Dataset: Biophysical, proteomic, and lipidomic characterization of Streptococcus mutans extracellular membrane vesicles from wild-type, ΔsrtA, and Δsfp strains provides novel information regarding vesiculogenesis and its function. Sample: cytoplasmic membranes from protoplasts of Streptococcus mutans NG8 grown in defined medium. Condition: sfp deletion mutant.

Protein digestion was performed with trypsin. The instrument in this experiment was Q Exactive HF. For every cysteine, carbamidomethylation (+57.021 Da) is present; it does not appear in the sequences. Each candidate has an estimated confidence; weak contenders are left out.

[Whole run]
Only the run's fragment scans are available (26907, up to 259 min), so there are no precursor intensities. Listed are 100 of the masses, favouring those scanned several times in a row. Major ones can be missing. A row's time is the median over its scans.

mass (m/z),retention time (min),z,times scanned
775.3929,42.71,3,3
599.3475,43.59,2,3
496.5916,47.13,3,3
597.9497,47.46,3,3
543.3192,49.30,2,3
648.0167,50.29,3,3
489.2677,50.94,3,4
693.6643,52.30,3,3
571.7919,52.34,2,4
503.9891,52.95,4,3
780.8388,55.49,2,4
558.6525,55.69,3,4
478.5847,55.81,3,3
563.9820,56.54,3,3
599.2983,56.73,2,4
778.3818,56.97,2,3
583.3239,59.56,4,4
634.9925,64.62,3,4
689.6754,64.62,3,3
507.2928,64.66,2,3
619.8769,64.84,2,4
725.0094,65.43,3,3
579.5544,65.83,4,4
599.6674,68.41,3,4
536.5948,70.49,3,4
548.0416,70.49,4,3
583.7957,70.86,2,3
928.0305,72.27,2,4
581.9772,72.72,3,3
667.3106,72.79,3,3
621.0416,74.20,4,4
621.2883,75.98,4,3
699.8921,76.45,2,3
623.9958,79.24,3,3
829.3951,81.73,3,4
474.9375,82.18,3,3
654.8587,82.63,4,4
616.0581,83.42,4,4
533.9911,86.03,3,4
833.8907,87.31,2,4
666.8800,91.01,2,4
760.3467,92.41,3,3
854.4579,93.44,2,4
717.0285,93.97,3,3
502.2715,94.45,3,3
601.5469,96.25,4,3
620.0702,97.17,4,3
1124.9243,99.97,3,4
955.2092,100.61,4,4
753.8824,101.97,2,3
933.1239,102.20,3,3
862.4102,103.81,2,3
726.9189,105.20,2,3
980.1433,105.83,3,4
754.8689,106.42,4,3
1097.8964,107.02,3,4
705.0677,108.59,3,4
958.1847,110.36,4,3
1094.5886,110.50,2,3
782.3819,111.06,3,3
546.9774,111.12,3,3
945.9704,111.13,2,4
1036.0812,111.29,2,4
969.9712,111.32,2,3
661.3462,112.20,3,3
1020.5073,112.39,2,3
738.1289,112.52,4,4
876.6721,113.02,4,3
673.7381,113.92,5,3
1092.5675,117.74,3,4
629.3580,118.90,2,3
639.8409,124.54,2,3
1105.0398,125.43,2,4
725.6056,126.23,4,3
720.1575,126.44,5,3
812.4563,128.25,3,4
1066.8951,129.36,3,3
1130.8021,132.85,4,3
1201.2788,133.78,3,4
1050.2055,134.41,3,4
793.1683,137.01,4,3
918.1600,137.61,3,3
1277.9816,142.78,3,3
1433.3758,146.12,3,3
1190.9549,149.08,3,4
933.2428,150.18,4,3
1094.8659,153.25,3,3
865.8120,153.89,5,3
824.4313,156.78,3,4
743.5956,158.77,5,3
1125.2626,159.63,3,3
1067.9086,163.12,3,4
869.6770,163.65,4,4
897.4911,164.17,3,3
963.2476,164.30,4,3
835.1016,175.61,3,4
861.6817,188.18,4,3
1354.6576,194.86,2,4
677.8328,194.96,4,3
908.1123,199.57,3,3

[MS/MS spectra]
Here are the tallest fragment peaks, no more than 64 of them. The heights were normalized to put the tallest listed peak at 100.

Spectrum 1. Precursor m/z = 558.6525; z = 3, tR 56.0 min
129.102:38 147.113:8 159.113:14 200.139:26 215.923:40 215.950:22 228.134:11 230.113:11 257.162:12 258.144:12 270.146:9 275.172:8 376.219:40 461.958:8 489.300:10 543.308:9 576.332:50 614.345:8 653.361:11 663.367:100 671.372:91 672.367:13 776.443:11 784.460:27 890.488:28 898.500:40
Peak identities: 663.367 y6, 671.372 b7, 576.332 y5, 898.500 b9, 376.219 y3, 129.102 y1-H2O, 890.488 y8, 784.460 b8, 200.139 internal-IN-CO, 672.367 y13-H2O++, 257.162 y2-H2O, 258.144 y2-NH3, 228.134 internal-IN, 776.443 y7, 653.361 b7-H2O, 230.113 internal-TQ, 489.300 y4, 543.308 b5, 275.172 y2, 147.113 y1, 614.345 b6
Candidate: KIATEAGINLSSLTQK [99%]
From: Levansucrase (ftf, P11701)

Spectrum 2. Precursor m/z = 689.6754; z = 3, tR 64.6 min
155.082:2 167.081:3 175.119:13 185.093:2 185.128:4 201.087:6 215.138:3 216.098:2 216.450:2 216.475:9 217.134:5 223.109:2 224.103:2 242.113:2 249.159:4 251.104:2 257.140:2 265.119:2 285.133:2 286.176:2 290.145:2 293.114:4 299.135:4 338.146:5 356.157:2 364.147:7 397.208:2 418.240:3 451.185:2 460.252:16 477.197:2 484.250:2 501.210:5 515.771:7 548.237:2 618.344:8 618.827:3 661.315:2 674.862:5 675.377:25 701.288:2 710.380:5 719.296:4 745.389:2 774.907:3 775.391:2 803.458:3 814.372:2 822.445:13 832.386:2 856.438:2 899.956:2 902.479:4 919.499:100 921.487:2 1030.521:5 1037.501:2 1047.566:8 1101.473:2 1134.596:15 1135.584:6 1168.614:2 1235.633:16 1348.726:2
Peak identities: 919.499 y8, 675.377 y6, 1235.633 y11, 460.252 y8++, 1134.596 y10, 822.445 y7, 175.119 y1, 1047.566 y9, 515.771 y9-NH3++, 201.087 internal-EA, 1030.521 y9-NH3, 710.380 y13++, 501.210 b6-H2O, 338.146 b5-H2O, 674.862 y12++, 293.114 internal-YE, 185.128 internal-AI, 719.296 b8, 299.135 internal-GGPS, 902.479 y8-NH3, 774.907 y14++, 418.240 y3, 215.138 internal-IT, 167.081 internal-PS-H2O, 286.176 internal-AIT, 856.438 y15++, 223.109 internal-SY-CO, 451.185 internal-SYEA, 185.093 internal-PS, 356.157 b5, 216.098 internal-SQ, 548.237 internal-PSYEA, 899.956 y16++, 155.082 internal-GP, 242.113 internal-GPS, 477.197 internal-PSYE, 832.386 b9, 290.145 y2, 1348.726 y12, 224.103 internal-GPS-H2O, 701.288 b8-H2O, 814.372 b9-H2O, 265.119 internal-YE-CO, 661.315 internal-PSYEAI, 251.104 internal-SY
Candidate: GGGPSYEAITSQPFGSIKDR [99%]
From: Phosphoenolpyruvate carboxylase (ppc, Q8DV10)

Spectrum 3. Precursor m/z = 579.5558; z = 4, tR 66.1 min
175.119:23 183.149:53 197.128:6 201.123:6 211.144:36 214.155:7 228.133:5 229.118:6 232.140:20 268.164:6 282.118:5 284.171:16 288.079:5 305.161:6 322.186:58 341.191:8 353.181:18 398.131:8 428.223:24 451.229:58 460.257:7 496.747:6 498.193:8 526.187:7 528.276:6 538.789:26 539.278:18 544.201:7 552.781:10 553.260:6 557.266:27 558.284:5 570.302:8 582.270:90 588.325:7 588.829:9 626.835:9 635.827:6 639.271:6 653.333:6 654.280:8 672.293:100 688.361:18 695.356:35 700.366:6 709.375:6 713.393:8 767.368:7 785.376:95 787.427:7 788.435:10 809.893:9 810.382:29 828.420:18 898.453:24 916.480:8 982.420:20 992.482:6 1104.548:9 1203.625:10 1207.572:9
Peak identities: 672.293 y6, 785.376 y7, 183.149 a2, 211.144 b2, 557.266 y5, 428.223 y4, 898.453 y8, 284.171 y2, 626.835 b12-H2O++, 654.280 y6-H2O, 341.191 y3, 767.368 y7-H2O, 268.164 internal-PIG, 635.827 b12++, 700.366 b13-H2O++, 709.375 b13++, 528.276 b10-NH3++, 282.118 internal-SGH
Candidate: LPIGYTKPDSPTFIIDESGHK [90%]
From: D-alanine--D-alanyl carrier protein ligase (dltA, Q53526)

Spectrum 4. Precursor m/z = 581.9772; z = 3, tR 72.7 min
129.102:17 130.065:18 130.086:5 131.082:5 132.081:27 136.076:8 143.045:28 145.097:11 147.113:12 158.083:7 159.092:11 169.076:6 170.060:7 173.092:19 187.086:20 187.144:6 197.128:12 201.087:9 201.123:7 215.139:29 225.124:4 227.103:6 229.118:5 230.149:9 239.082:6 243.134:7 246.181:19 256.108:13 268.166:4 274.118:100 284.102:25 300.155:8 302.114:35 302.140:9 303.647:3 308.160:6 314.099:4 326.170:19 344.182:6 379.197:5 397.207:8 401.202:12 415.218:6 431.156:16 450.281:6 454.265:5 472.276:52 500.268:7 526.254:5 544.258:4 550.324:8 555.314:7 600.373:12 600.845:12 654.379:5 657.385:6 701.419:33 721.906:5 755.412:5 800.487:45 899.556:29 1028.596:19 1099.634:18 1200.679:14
Peak identities: 274.118 a2, 472.276 y4, 800.487 y7, 302.114 b2, 701.419 y6, 215.139 internal-IT, 899.556 y8, 284.102 b2-H2O, 326.170 internal-PEV, 1028.596 y9, 173.092 internal-TA, 246.181 y2, 1099.634 y10, 129.102 y1-H2O, 431.156 b3, 1200.679 y11, 147.113 y1, 401.202 internal-TAEV, 600.845 y11++, 197.128 internal-IT-H2O, 600.373 y5, 145.097 internal-TA-CO, 159.092 imm. W, 230.149 internal-TK, 201.087 internal-AE, 550.324 y10++, 300.155 internal-AEV, 243.134 internal-EI, 201.123 internal-VT, 227.103 internal-PE, 308.160 internal-PEV-H2O, 187.144 internal-IT-CO, 450.281 y8++, 415.218 internal-EITA, 344.182 internal-EIT, 657.385 y12++, 721.906 y13++, 229.118 internal-EV, 130.086 y1-NH3, 454.265 y4-H2O, 225.124 internal-EI-H2O
Candidate: DWEITAEVVTKPEVK [99%]
From: Trigger factor (tig, Q8CWZ6)

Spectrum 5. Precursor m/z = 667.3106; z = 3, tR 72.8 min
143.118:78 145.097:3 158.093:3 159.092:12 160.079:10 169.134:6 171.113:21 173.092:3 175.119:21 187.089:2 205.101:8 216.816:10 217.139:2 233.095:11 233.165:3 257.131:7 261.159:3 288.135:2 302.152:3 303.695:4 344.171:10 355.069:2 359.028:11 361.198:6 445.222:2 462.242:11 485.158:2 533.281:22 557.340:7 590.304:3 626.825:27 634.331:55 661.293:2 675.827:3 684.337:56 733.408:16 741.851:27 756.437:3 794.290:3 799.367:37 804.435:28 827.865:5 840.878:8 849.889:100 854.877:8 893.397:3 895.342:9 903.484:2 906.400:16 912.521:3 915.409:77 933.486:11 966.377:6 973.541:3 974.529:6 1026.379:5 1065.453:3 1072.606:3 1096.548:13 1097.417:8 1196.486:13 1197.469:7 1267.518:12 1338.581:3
Peak identities: 849.889 y14++, 143.118 a2, 915.409 y15++, 684.337 y11++, 634.331 y5, 799.367 y13++, 804.435 y7, 626.825 y10++, 741.851 y12++, 533.281 y4, 175.119 y1, 171.113 b2, 906.400 y15-H2O++, 1196.486 b10, 1096.548 y9, 159.092 imm. W, 1267.518 b11, 462.242 y3, 933.486 y8, 233.095 internal-MT, 344.171 y2-NH3, 205.101 internal-MT-CO, 840.878 y14-H2O++, 361.198 y2, 675.827 y11-NH3++, 302.152 b3, 158.093 y1-NH3, 145.097 internal-TA-CO, 173.092 internal-TA, 445.222 y3-NH3, 288.135 internal-TW
Candidate: GLMTDDDRYEAVTATWR [99%]
From: DNA-directed RNA polymerase subunit beta' (rpoC, Q8DS47)

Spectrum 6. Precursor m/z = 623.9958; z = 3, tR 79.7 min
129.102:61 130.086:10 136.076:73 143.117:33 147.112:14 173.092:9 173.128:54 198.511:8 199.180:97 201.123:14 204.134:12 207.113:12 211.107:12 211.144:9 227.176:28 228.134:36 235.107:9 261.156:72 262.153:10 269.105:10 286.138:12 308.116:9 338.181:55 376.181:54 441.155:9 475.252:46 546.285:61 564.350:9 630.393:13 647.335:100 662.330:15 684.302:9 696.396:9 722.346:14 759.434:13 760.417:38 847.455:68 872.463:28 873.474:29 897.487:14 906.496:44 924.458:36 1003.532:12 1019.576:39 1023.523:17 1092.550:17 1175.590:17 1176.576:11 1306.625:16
Peak identities: 647.335 y7, 199.180 a2, 261.156 y3, 847.455 y9, 129.102 y1-H2O, 546.285 y6, 338.181 internal-TVH, 376.181 y4, 173.128 internal-TV-CO, 475.252 y5, 760.417 y8, 924.458 b9, 227.176 b2, 1023.523 b10, 1092.550 b11-H2O, 1175.590 y13, 1306.625 y14, 147.112 y1, 722.346 y15++, 201.123 internal-TV, 1003.532 y11, 286.138 internal-AVD, 204.134 y2, 269.105 internal-HM, 130.086 y1-NH3, 441.155 internal-HMGN[+0.9840], 564.350 b5, 173.092 internal-TA
Candidate: LITVHMGN[+0.9840]GVSLTAVDGGK [95%]
From: Acetate kinase (ackA, Q8DS57)

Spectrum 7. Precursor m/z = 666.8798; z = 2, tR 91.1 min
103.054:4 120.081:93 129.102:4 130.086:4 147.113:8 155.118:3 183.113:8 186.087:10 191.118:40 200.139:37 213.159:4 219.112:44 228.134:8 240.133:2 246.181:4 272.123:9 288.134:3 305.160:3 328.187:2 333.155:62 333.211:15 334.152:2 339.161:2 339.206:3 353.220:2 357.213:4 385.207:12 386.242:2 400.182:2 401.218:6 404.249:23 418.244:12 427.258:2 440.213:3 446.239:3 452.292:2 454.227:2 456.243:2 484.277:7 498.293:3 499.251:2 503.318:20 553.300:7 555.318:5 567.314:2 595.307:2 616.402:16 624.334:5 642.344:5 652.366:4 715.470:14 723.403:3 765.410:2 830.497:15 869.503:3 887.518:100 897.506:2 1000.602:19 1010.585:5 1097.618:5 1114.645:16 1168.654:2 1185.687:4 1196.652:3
Peak identities: 887.518 y9, 120.081 imm. F, 333.155 b3, 219.112 b2, 191.118 a2, 200.139 internal-NI-CO, 404.249 y4, 503.318 y5, 1000.602 y10, 616.402 y6, 1114.645 y11, 333.211 y3, 830.497 y8, 715.470 y7, 385.207 internal-IGDV, 418.244 a4, 186.087 internal-AN, 272.123 internal-GDV, 228.134 internal-NI, 147.113 y1, 1097.618 y11-NH3, 246.181 y2, 1185.687 y12, 357.213 internal-VASV, 129.102 y1-H2O, 130.086 y1-NH3, 213.159 internal-VI, 869.503 y9-H2O, 446.239 b4, 305.160 a3, 400.182 internal-NIGD, 328.187 internal-DVI, 386.242 y4-H2O, 427.258 internal-DVIV
Candidate: FANIGDVIVASVK [99%]
From: Large ribosomal subunit protein uL14 (rplN, Q8DS23)

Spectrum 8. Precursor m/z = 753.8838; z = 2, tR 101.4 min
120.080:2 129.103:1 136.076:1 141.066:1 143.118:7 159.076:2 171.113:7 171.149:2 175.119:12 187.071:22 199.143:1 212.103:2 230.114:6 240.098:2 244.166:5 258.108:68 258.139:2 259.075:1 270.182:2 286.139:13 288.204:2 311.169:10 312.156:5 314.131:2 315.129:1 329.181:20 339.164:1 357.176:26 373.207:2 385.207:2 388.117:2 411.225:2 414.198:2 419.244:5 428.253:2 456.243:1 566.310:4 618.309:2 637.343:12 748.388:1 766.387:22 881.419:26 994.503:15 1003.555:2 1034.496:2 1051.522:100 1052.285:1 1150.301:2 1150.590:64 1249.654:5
Peak identities: 1051.522 y9, 258.108 b3, 1150.590 y10, 881.419 y7, 357.176 b4, 766.387 y6, 187.071 b2, 329.181 a4, 994.503 y8, 286.139 internal-DAV, 637.343 y5, 175.119 y1, 143.118 internal-AV-CO, 171.113 internal-AV, 230.114 a3, 419.244 y3, 1249.654 y11, 566.310 y4, 171.149 internal-VV-CO, 385.207 internal-DAVV, 1034.496 y9-NH3, 120.080 imm. F, 159.076 a2, 288.204 y2, 240.098 b3-H2O, 270.182 internal-AVV, 199.143 internal-VV, 339.164 b4-H2O, 748.388 y6-H2O, 456.243 b5
Candidate: ADAVVGLDEAFMLR [99%]
From: phosphoenolpyruvate carboxykinase (ATP) (IGS65_001645, A0AAX1K3W5)

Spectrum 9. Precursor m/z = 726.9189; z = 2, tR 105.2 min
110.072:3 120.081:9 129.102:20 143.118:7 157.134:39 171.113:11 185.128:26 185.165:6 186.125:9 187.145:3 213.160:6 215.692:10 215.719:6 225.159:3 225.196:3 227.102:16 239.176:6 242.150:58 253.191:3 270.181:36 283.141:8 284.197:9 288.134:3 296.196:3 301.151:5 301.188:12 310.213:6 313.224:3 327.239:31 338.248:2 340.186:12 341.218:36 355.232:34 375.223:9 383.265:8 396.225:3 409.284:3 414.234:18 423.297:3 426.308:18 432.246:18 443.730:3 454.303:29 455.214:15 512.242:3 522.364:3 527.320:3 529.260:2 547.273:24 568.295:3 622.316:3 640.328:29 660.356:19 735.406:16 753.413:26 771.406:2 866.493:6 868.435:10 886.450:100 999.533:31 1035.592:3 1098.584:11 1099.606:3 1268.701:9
Peak identities: 242.150 b2, 341.218 b3, 999.533 y10, 454.303 b4, 129.102 y1-H2O, 426.308 a4, 120.081 imm. F, 313.224 a3, 110.072 imm. H
Candidate: QLVIVHGGGFAINK [60%]
From: Acetylglutamate kinase (argB, Q8DV44), if the peptide is right

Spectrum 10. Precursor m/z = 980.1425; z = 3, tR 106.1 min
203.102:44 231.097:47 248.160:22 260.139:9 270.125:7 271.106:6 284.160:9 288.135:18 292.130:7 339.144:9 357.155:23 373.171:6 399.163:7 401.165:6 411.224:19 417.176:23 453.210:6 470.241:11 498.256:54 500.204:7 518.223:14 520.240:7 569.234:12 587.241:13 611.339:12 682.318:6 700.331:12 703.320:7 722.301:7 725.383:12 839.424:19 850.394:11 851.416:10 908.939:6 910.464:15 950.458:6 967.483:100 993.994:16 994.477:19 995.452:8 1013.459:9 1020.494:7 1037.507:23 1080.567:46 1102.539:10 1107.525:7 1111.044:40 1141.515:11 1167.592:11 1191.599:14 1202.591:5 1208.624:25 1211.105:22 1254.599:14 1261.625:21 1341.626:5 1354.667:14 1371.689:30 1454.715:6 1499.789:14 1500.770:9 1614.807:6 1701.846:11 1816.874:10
Peak identities: 967.483 y9, 498.256 y4, 231.097 b2, 1080.567 y10, 203.102 a2, 1111.044 y20++, 1371.689 y12, 1208.624 y11, 417.176 b3, 1037.507 y19++, 248.160 y2, 1211.105 y22++, 1261.625 y23++, 411.224 y3, 839.424 y7, 288.135 internal-WT, 993.994 y18++, 910.464 y8, 518.223 b4, 1191.599 y11-NH3, 1499.789 y13, 1354.667 y24++, 587.241 b5-H2O, 725.383 y6, 611.339 y5, 700.331 b6-H2O, 1701.846 y15, 1167.592 y21++, 1816.874 y16, 1102.539 y20-NH3++, 851.416 y15++, 260.139 internal-WT-CO, 1107.525 b20++, 270.125 internal-WT-H2O, 292.130 internal-YQ, 399.163 b3-H2O, 373.171 internal-SGLD, 908.939 y16++, 950.458 y9-NH3, 1614.807 y14, 1202.591 y22-NH3++
Candidate: TEWTSIFSGLDSDKYQIGANNISYTK [99%]
From: Amino acid ABC transporter substrate-binding protein (IGS65_008915, A0AAX1K2E1)

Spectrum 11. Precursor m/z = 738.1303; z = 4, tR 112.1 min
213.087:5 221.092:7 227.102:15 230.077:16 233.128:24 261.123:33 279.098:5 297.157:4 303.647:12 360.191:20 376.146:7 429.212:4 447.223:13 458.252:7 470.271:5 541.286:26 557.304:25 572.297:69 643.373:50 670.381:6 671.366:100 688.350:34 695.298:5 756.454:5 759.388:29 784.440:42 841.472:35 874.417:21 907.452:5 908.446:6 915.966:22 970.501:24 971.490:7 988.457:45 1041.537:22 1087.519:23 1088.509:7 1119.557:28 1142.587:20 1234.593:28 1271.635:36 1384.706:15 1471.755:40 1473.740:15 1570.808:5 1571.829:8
Peak identities: 671.366 b6, 572.297 b5, 784.440 b7, 1471.755 y13, 1271.635 y11, 841.472 b8, 261.123 internal-PY, 1119.557 b10, 557.304 y5, 233.128 internal-PY-CO, 970.501 y8, 915.966 y16++, 1041.537 y9, 1142.587 y10, 360.191 internal-PYV, 1384.706 y12, 447.223 internal-PYVS, 376.146 internal-YDP, 221.092 internal-GY, 458.252 b4, 670.381 y6, 1570.808 y14, 756.454 a7, 213.087 internal-DP, 907.452 y16-NH3++, 470.271 y4, 279.098 internal-YD
Candidate: RLGMNVLGYDPYVSIETAWNISSHVK [99%]
From: D-3-phosphoglycerate dehydrogenase (IGS65_000500, A0AAX1K2S6)
Likely interfering peptide: NDPELGKYWASLGDGIFVNDAFGTAHR (4+, m/z 738.36): 230.077 b2, 688.350 y6, 759.388 y7, 874.417 y8, 988.457 y9, 1087.519 y10, 1234.593 y11

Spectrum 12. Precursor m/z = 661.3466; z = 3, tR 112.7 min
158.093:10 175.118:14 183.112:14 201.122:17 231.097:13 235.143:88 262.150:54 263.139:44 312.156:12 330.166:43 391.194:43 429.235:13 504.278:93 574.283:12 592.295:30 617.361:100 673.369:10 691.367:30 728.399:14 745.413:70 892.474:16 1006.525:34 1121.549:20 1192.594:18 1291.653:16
Peak identities: 617.361 y5, 504.278 y4, 235.143 a2, 745.413 y6, 262.150 y2, 263.139 b2, 391.194 y3, 330.166 internal-VTE, 1006.525 y8, 592.295 b5, 691.367 b6, 1121.549 y9, 1192.594 y10, 201.122 internal-VT, 892.474 y7, 1291.653 y11, 183.112 internal-VT-H2O, 728.399 y6-NH3, 175.118 y1, 231.097 internal-TE, 429.235 internal-VTEV, 574.283 b5-H2O, 312.156 internal-VTE-H2O, 158.093 y1-NH3
Candidate: VYVTEVVADNFQILESR [99%]
From: Single-stranded DNA-binding protein (ssb, Q8DSD8)

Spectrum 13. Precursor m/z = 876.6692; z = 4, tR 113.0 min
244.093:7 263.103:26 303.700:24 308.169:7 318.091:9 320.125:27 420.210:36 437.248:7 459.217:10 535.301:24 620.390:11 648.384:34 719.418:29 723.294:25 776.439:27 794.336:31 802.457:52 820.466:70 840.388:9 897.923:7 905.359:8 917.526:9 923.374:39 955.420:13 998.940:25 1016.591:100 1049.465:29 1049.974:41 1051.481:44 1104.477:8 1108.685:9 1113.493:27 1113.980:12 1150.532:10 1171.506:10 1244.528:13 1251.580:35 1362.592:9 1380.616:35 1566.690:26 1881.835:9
Peak identities: 1016.591 b10, 820.466 b8, 802.457 b8-H2O, 1051.481 y10, 1049.974 y19++ 13C, 923.374 y9, 420.210 y4, 1251.580 y12, 1380.616 y13, 648.384 b6, 794.336 y8, 1049.465 y19++, 719.418 b7, 320.125 internal-FDG, 1113.493 y21++, 1566.690 y14, 263.103 internal-FD, 998.940 y18++, 723.294 y7, 535.301 b5, 1244.528 y23++, 955.420 y17++, 620.390 a6, 1150.532 y11, 840.388 y15++, 318.091 internal-SDD, 917.526 b9, 905.359 y9-H2O, 1104.477 y21-H2O++, 897.923 y16++, 244.093 internal-DGA, 308.169 internal-GIH
Candidate: NLGIHIATPVFDGATSDDLWETVKEAGMDSDAK [99%]
From: DNA-directed RNA polymerase subunit beta (rpoB, Q8DS46)

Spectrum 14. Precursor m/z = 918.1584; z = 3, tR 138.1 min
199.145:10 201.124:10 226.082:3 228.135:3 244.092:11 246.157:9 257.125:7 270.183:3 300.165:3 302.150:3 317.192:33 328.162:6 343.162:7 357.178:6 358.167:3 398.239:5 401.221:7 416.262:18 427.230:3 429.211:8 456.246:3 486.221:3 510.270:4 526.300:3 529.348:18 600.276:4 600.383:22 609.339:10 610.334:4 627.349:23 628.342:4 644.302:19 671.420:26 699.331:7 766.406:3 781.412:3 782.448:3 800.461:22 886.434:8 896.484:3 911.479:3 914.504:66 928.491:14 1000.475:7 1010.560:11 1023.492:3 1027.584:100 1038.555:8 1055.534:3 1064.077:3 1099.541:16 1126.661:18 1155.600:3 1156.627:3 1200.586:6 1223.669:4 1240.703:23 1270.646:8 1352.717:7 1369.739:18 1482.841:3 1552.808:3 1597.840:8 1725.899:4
Peak identities: 1027.584 y10, 914.504 y9, 317.192 y3, 671.420 y7, 627.349 b6, 1240.703 y12, 600.383 y6, 800.461 y8, 529.348 y5, 1369.739 y13, 1126.661 y11, 416.262 y4, 928.491 b9, 244.092 internal-EN, 1010.560 y10-NH3, 199.145 b2, 609.339 b6-H2O, 246.157 y2, 429.211 internal-AQQT, 1270.646 b13, 1597.840 y15, 257.125 internal-QQ, 1352.717 y13-NH3, 401.221 internal-PGFV, 343.162 internal-ENV, 328.162 internal-AQQ, 357.178 internal-LEN, 398.239 b4, 1725.899 b17, 1223.669 y12-NH3, 302.150 internal-PGF, 782.448 y8-H2O, 427.230 internal-VAQQ, 1155.600 b12, 270.183 b3, 781.412 b8, 300.165 y3-NH3, 896.484 y9-H2O, 456.246 internal-LENV, 1482.841 y14, 526.300 b5, 226.082 internal-EN-H2O, 228.135 internal-LN, 911.479 b9-NH3
Candidate: VVAQQTPGFVGADLENVLNEAALVAAR [99%]
From: ATP-dependent zinc metalloprotease FtsH (ftsH, Q8DWM7)

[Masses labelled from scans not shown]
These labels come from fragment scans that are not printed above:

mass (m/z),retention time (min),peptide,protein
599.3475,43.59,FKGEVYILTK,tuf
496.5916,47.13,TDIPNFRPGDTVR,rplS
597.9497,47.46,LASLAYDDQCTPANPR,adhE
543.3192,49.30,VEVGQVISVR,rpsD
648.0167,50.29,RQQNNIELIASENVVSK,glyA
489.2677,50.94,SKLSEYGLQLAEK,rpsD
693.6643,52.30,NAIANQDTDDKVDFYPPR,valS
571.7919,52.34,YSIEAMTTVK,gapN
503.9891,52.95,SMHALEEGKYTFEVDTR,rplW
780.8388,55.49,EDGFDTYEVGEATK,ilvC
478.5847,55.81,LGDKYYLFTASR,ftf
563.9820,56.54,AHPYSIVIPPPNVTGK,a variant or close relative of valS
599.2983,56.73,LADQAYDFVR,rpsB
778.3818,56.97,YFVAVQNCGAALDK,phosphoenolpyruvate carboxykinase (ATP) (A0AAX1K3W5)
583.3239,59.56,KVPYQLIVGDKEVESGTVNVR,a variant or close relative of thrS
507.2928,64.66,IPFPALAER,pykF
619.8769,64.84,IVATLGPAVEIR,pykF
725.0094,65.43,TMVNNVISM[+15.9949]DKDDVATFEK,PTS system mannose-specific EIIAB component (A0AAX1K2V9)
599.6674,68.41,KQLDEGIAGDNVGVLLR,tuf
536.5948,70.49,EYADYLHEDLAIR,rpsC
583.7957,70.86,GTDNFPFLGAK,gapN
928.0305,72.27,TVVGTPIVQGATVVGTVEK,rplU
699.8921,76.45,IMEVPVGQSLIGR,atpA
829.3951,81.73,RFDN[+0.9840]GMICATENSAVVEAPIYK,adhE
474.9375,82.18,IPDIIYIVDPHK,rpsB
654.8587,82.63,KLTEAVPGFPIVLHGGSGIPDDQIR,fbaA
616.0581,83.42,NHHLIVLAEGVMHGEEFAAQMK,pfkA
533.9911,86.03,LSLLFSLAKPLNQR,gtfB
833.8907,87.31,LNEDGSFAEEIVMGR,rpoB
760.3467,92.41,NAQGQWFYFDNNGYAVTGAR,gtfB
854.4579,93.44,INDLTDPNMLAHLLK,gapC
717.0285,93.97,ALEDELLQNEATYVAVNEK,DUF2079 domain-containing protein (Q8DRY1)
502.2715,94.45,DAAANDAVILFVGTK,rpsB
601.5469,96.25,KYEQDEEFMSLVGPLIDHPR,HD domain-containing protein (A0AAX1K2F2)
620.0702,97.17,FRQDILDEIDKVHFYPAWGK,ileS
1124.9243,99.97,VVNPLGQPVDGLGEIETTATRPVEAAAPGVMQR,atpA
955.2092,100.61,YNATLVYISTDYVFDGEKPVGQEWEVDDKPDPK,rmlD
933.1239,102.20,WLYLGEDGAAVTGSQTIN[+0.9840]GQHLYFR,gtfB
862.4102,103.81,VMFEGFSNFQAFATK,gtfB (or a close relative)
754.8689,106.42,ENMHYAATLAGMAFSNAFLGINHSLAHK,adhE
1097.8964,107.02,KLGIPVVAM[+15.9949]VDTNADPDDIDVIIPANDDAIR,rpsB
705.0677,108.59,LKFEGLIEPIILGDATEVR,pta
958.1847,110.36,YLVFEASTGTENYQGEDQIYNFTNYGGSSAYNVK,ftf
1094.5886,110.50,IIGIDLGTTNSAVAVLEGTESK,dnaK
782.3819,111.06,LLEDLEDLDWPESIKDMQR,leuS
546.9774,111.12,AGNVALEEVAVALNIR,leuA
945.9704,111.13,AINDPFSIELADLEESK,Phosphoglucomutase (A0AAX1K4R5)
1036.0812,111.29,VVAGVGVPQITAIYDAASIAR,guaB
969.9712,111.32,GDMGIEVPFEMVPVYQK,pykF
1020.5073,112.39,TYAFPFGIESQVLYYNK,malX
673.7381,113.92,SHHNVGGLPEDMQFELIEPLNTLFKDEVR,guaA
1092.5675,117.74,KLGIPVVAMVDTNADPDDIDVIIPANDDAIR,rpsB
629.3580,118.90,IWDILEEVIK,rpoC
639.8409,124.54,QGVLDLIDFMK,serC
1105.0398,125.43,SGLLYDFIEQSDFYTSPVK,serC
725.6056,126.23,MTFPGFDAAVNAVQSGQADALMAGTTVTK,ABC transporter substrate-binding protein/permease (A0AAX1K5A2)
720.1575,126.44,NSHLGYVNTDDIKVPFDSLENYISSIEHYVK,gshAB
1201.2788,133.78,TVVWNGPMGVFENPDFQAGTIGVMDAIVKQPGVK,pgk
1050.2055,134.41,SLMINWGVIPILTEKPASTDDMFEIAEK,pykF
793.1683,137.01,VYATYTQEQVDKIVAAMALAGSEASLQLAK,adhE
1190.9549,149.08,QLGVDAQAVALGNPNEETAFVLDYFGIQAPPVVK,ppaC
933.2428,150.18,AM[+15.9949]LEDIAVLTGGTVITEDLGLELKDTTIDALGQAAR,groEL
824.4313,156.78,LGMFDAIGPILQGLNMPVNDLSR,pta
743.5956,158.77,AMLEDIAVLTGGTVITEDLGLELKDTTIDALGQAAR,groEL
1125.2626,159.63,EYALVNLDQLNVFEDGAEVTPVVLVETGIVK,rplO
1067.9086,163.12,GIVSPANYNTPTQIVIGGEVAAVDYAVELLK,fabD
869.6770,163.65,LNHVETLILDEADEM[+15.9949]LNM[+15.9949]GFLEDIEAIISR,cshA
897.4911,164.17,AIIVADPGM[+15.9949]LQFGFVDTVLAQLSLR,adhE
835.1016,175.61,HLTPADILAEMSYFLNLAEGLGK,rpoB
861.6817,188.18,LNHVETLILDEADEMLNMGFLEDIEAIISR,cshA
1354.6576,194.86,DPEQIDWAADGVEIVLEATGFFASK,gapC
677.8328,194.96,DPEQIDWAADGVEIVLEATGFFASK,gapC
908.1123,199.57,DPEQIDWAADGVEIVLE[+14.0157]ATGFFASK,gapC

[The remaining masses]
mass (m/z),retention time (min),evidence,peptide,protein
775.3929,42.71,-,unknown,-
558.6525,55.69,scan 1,KIATEAGINLSSLTQK,ftf
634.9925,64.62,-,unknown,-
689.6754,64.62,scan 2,GGGPSYEAITSQPFGSIKDR,ppc
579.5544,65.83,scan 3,LPIGYTKPDSPTFIIDESGHK,dltA
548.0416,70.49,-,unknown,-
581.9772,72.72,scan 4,DWEITAEVVTKPEVK,tig
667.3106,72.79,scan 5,GLMTDDDRYEAVTATWR,rpoC
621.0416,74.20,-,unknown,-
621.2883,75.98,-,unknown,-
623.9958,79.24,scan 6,LITVHMGN[+0.9840]GVSLTAVDGGK,ackA
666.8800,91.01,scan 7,FANIGDVIVASVK,rplN
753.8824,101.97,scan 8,ADAVVGLDEAFMLR,phosphoenolpyruvate carboxykinase (ATP) (A0AAX1K3W5)
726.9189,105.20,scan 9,QLVIVHGGGFAINK (uncertain),"argB, if the peptide is right"
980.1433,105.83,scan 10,TEWTSIFSGLDSDKYQIGANNISYTK,Amino acid ABC transporter substrate-binding protein (A0AAX1K2E1)
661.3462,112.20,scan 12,VYVTEVVADNFQILESR,ssb
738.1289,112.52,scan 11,RLGMNVLGYDPYVSIETAWNISSHVK,D-3-phosphoglycerate dehydrogenase (A0AAX1K2S6)
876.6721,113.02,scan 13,NLGIHIATPVFDGATSDDLWETVKEAGMDSDAK,rpoB
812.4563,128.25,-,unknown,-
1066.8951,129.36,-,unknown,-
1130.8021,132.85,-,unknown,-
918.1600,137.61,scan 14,VVAQQTPGFVGADLENVLNEAALVAAR,ftsH
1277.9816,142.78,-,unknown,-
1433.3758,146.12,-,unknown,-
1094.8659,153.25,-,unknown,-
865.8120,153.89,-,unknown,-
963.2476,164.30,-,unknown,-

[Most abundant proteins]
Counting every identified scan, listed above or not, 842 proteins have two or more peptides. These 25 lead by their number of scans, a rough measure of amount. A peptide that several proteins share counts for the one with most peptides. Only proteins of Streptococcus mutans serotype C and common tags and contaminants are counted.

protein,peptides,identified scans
"Glyceraldehyde-3-phosphate dehydrogenase (gapC, Q8DVV3)",30,1121
"Enolase (eno, Q8DTS9)",37,774
"Aldehyde-alcohol dehydrogenase (adhE, A0AAX1K2M4)",52,503
"Chaperonin GroEL (groEL, Q8CWW6)",35,346
"Elongation factor Tu (tuf, P72483)",27,333
"DNA-directed RNA polymerase subunit beta' (rpoC, Q8DS47)",76,226
"Elongation factor G (fusA, Q8DVV4)",40,220
"Pyruvate kinase (pykF, Q8DTX7)",30,208
"Phosphoenolpyruvate-protein phosphotransferase (ptsI, P45595)",37,203
"Phosphoglycerate kinase (pgk, Q8DVV2)",35,192
"DNA-directed RNA polymerase subunit beta (rpoB, Q8DS46)",52,190
"2,3-bisphosphoglycerate-dependent phosphoglycerate mutase (gpmA, P59161)",24,173
"Glucosyltransferase-I (gtfB, P08987)",55,170
"Levansucrase (ftf, P11701)",25,157
"Formate acetyltransferase (pfl, Q59934)",40,152
"Glucose-6-phosphate isomerase (pgi, Q9X670)",27,150
"Phosphoglucomutase (IGS65_002860, A0AAX1K4R5)",35,133
"Chaperone protein DnaK (dnaK, O06942)",31,118
"Triosephosphate isomerase (tpiA, P72484)",10,116
"ATP-dependent zinc metalloprotease FtsH (ftsH, Q8DWM7)",24,106
"Small ribosomal subunit protein uS2 (rpsB, Q8DS11)",17,102
"Phenylalanine--tRNA ligase beta subunit (pheT, Q8CWX2)",31,99
"NADP-dependent glyceraldehyde-3-phosphate dehydrogenase (gapN, Q59931)",25,95
"Phosphoenolpyruvate carboxylase (ppc, Q8DV10)",32,88
"3-oxoacyl-[acyl-carrier-protein] synthase 2 (fabF, A0AAX1K2D4)",22,86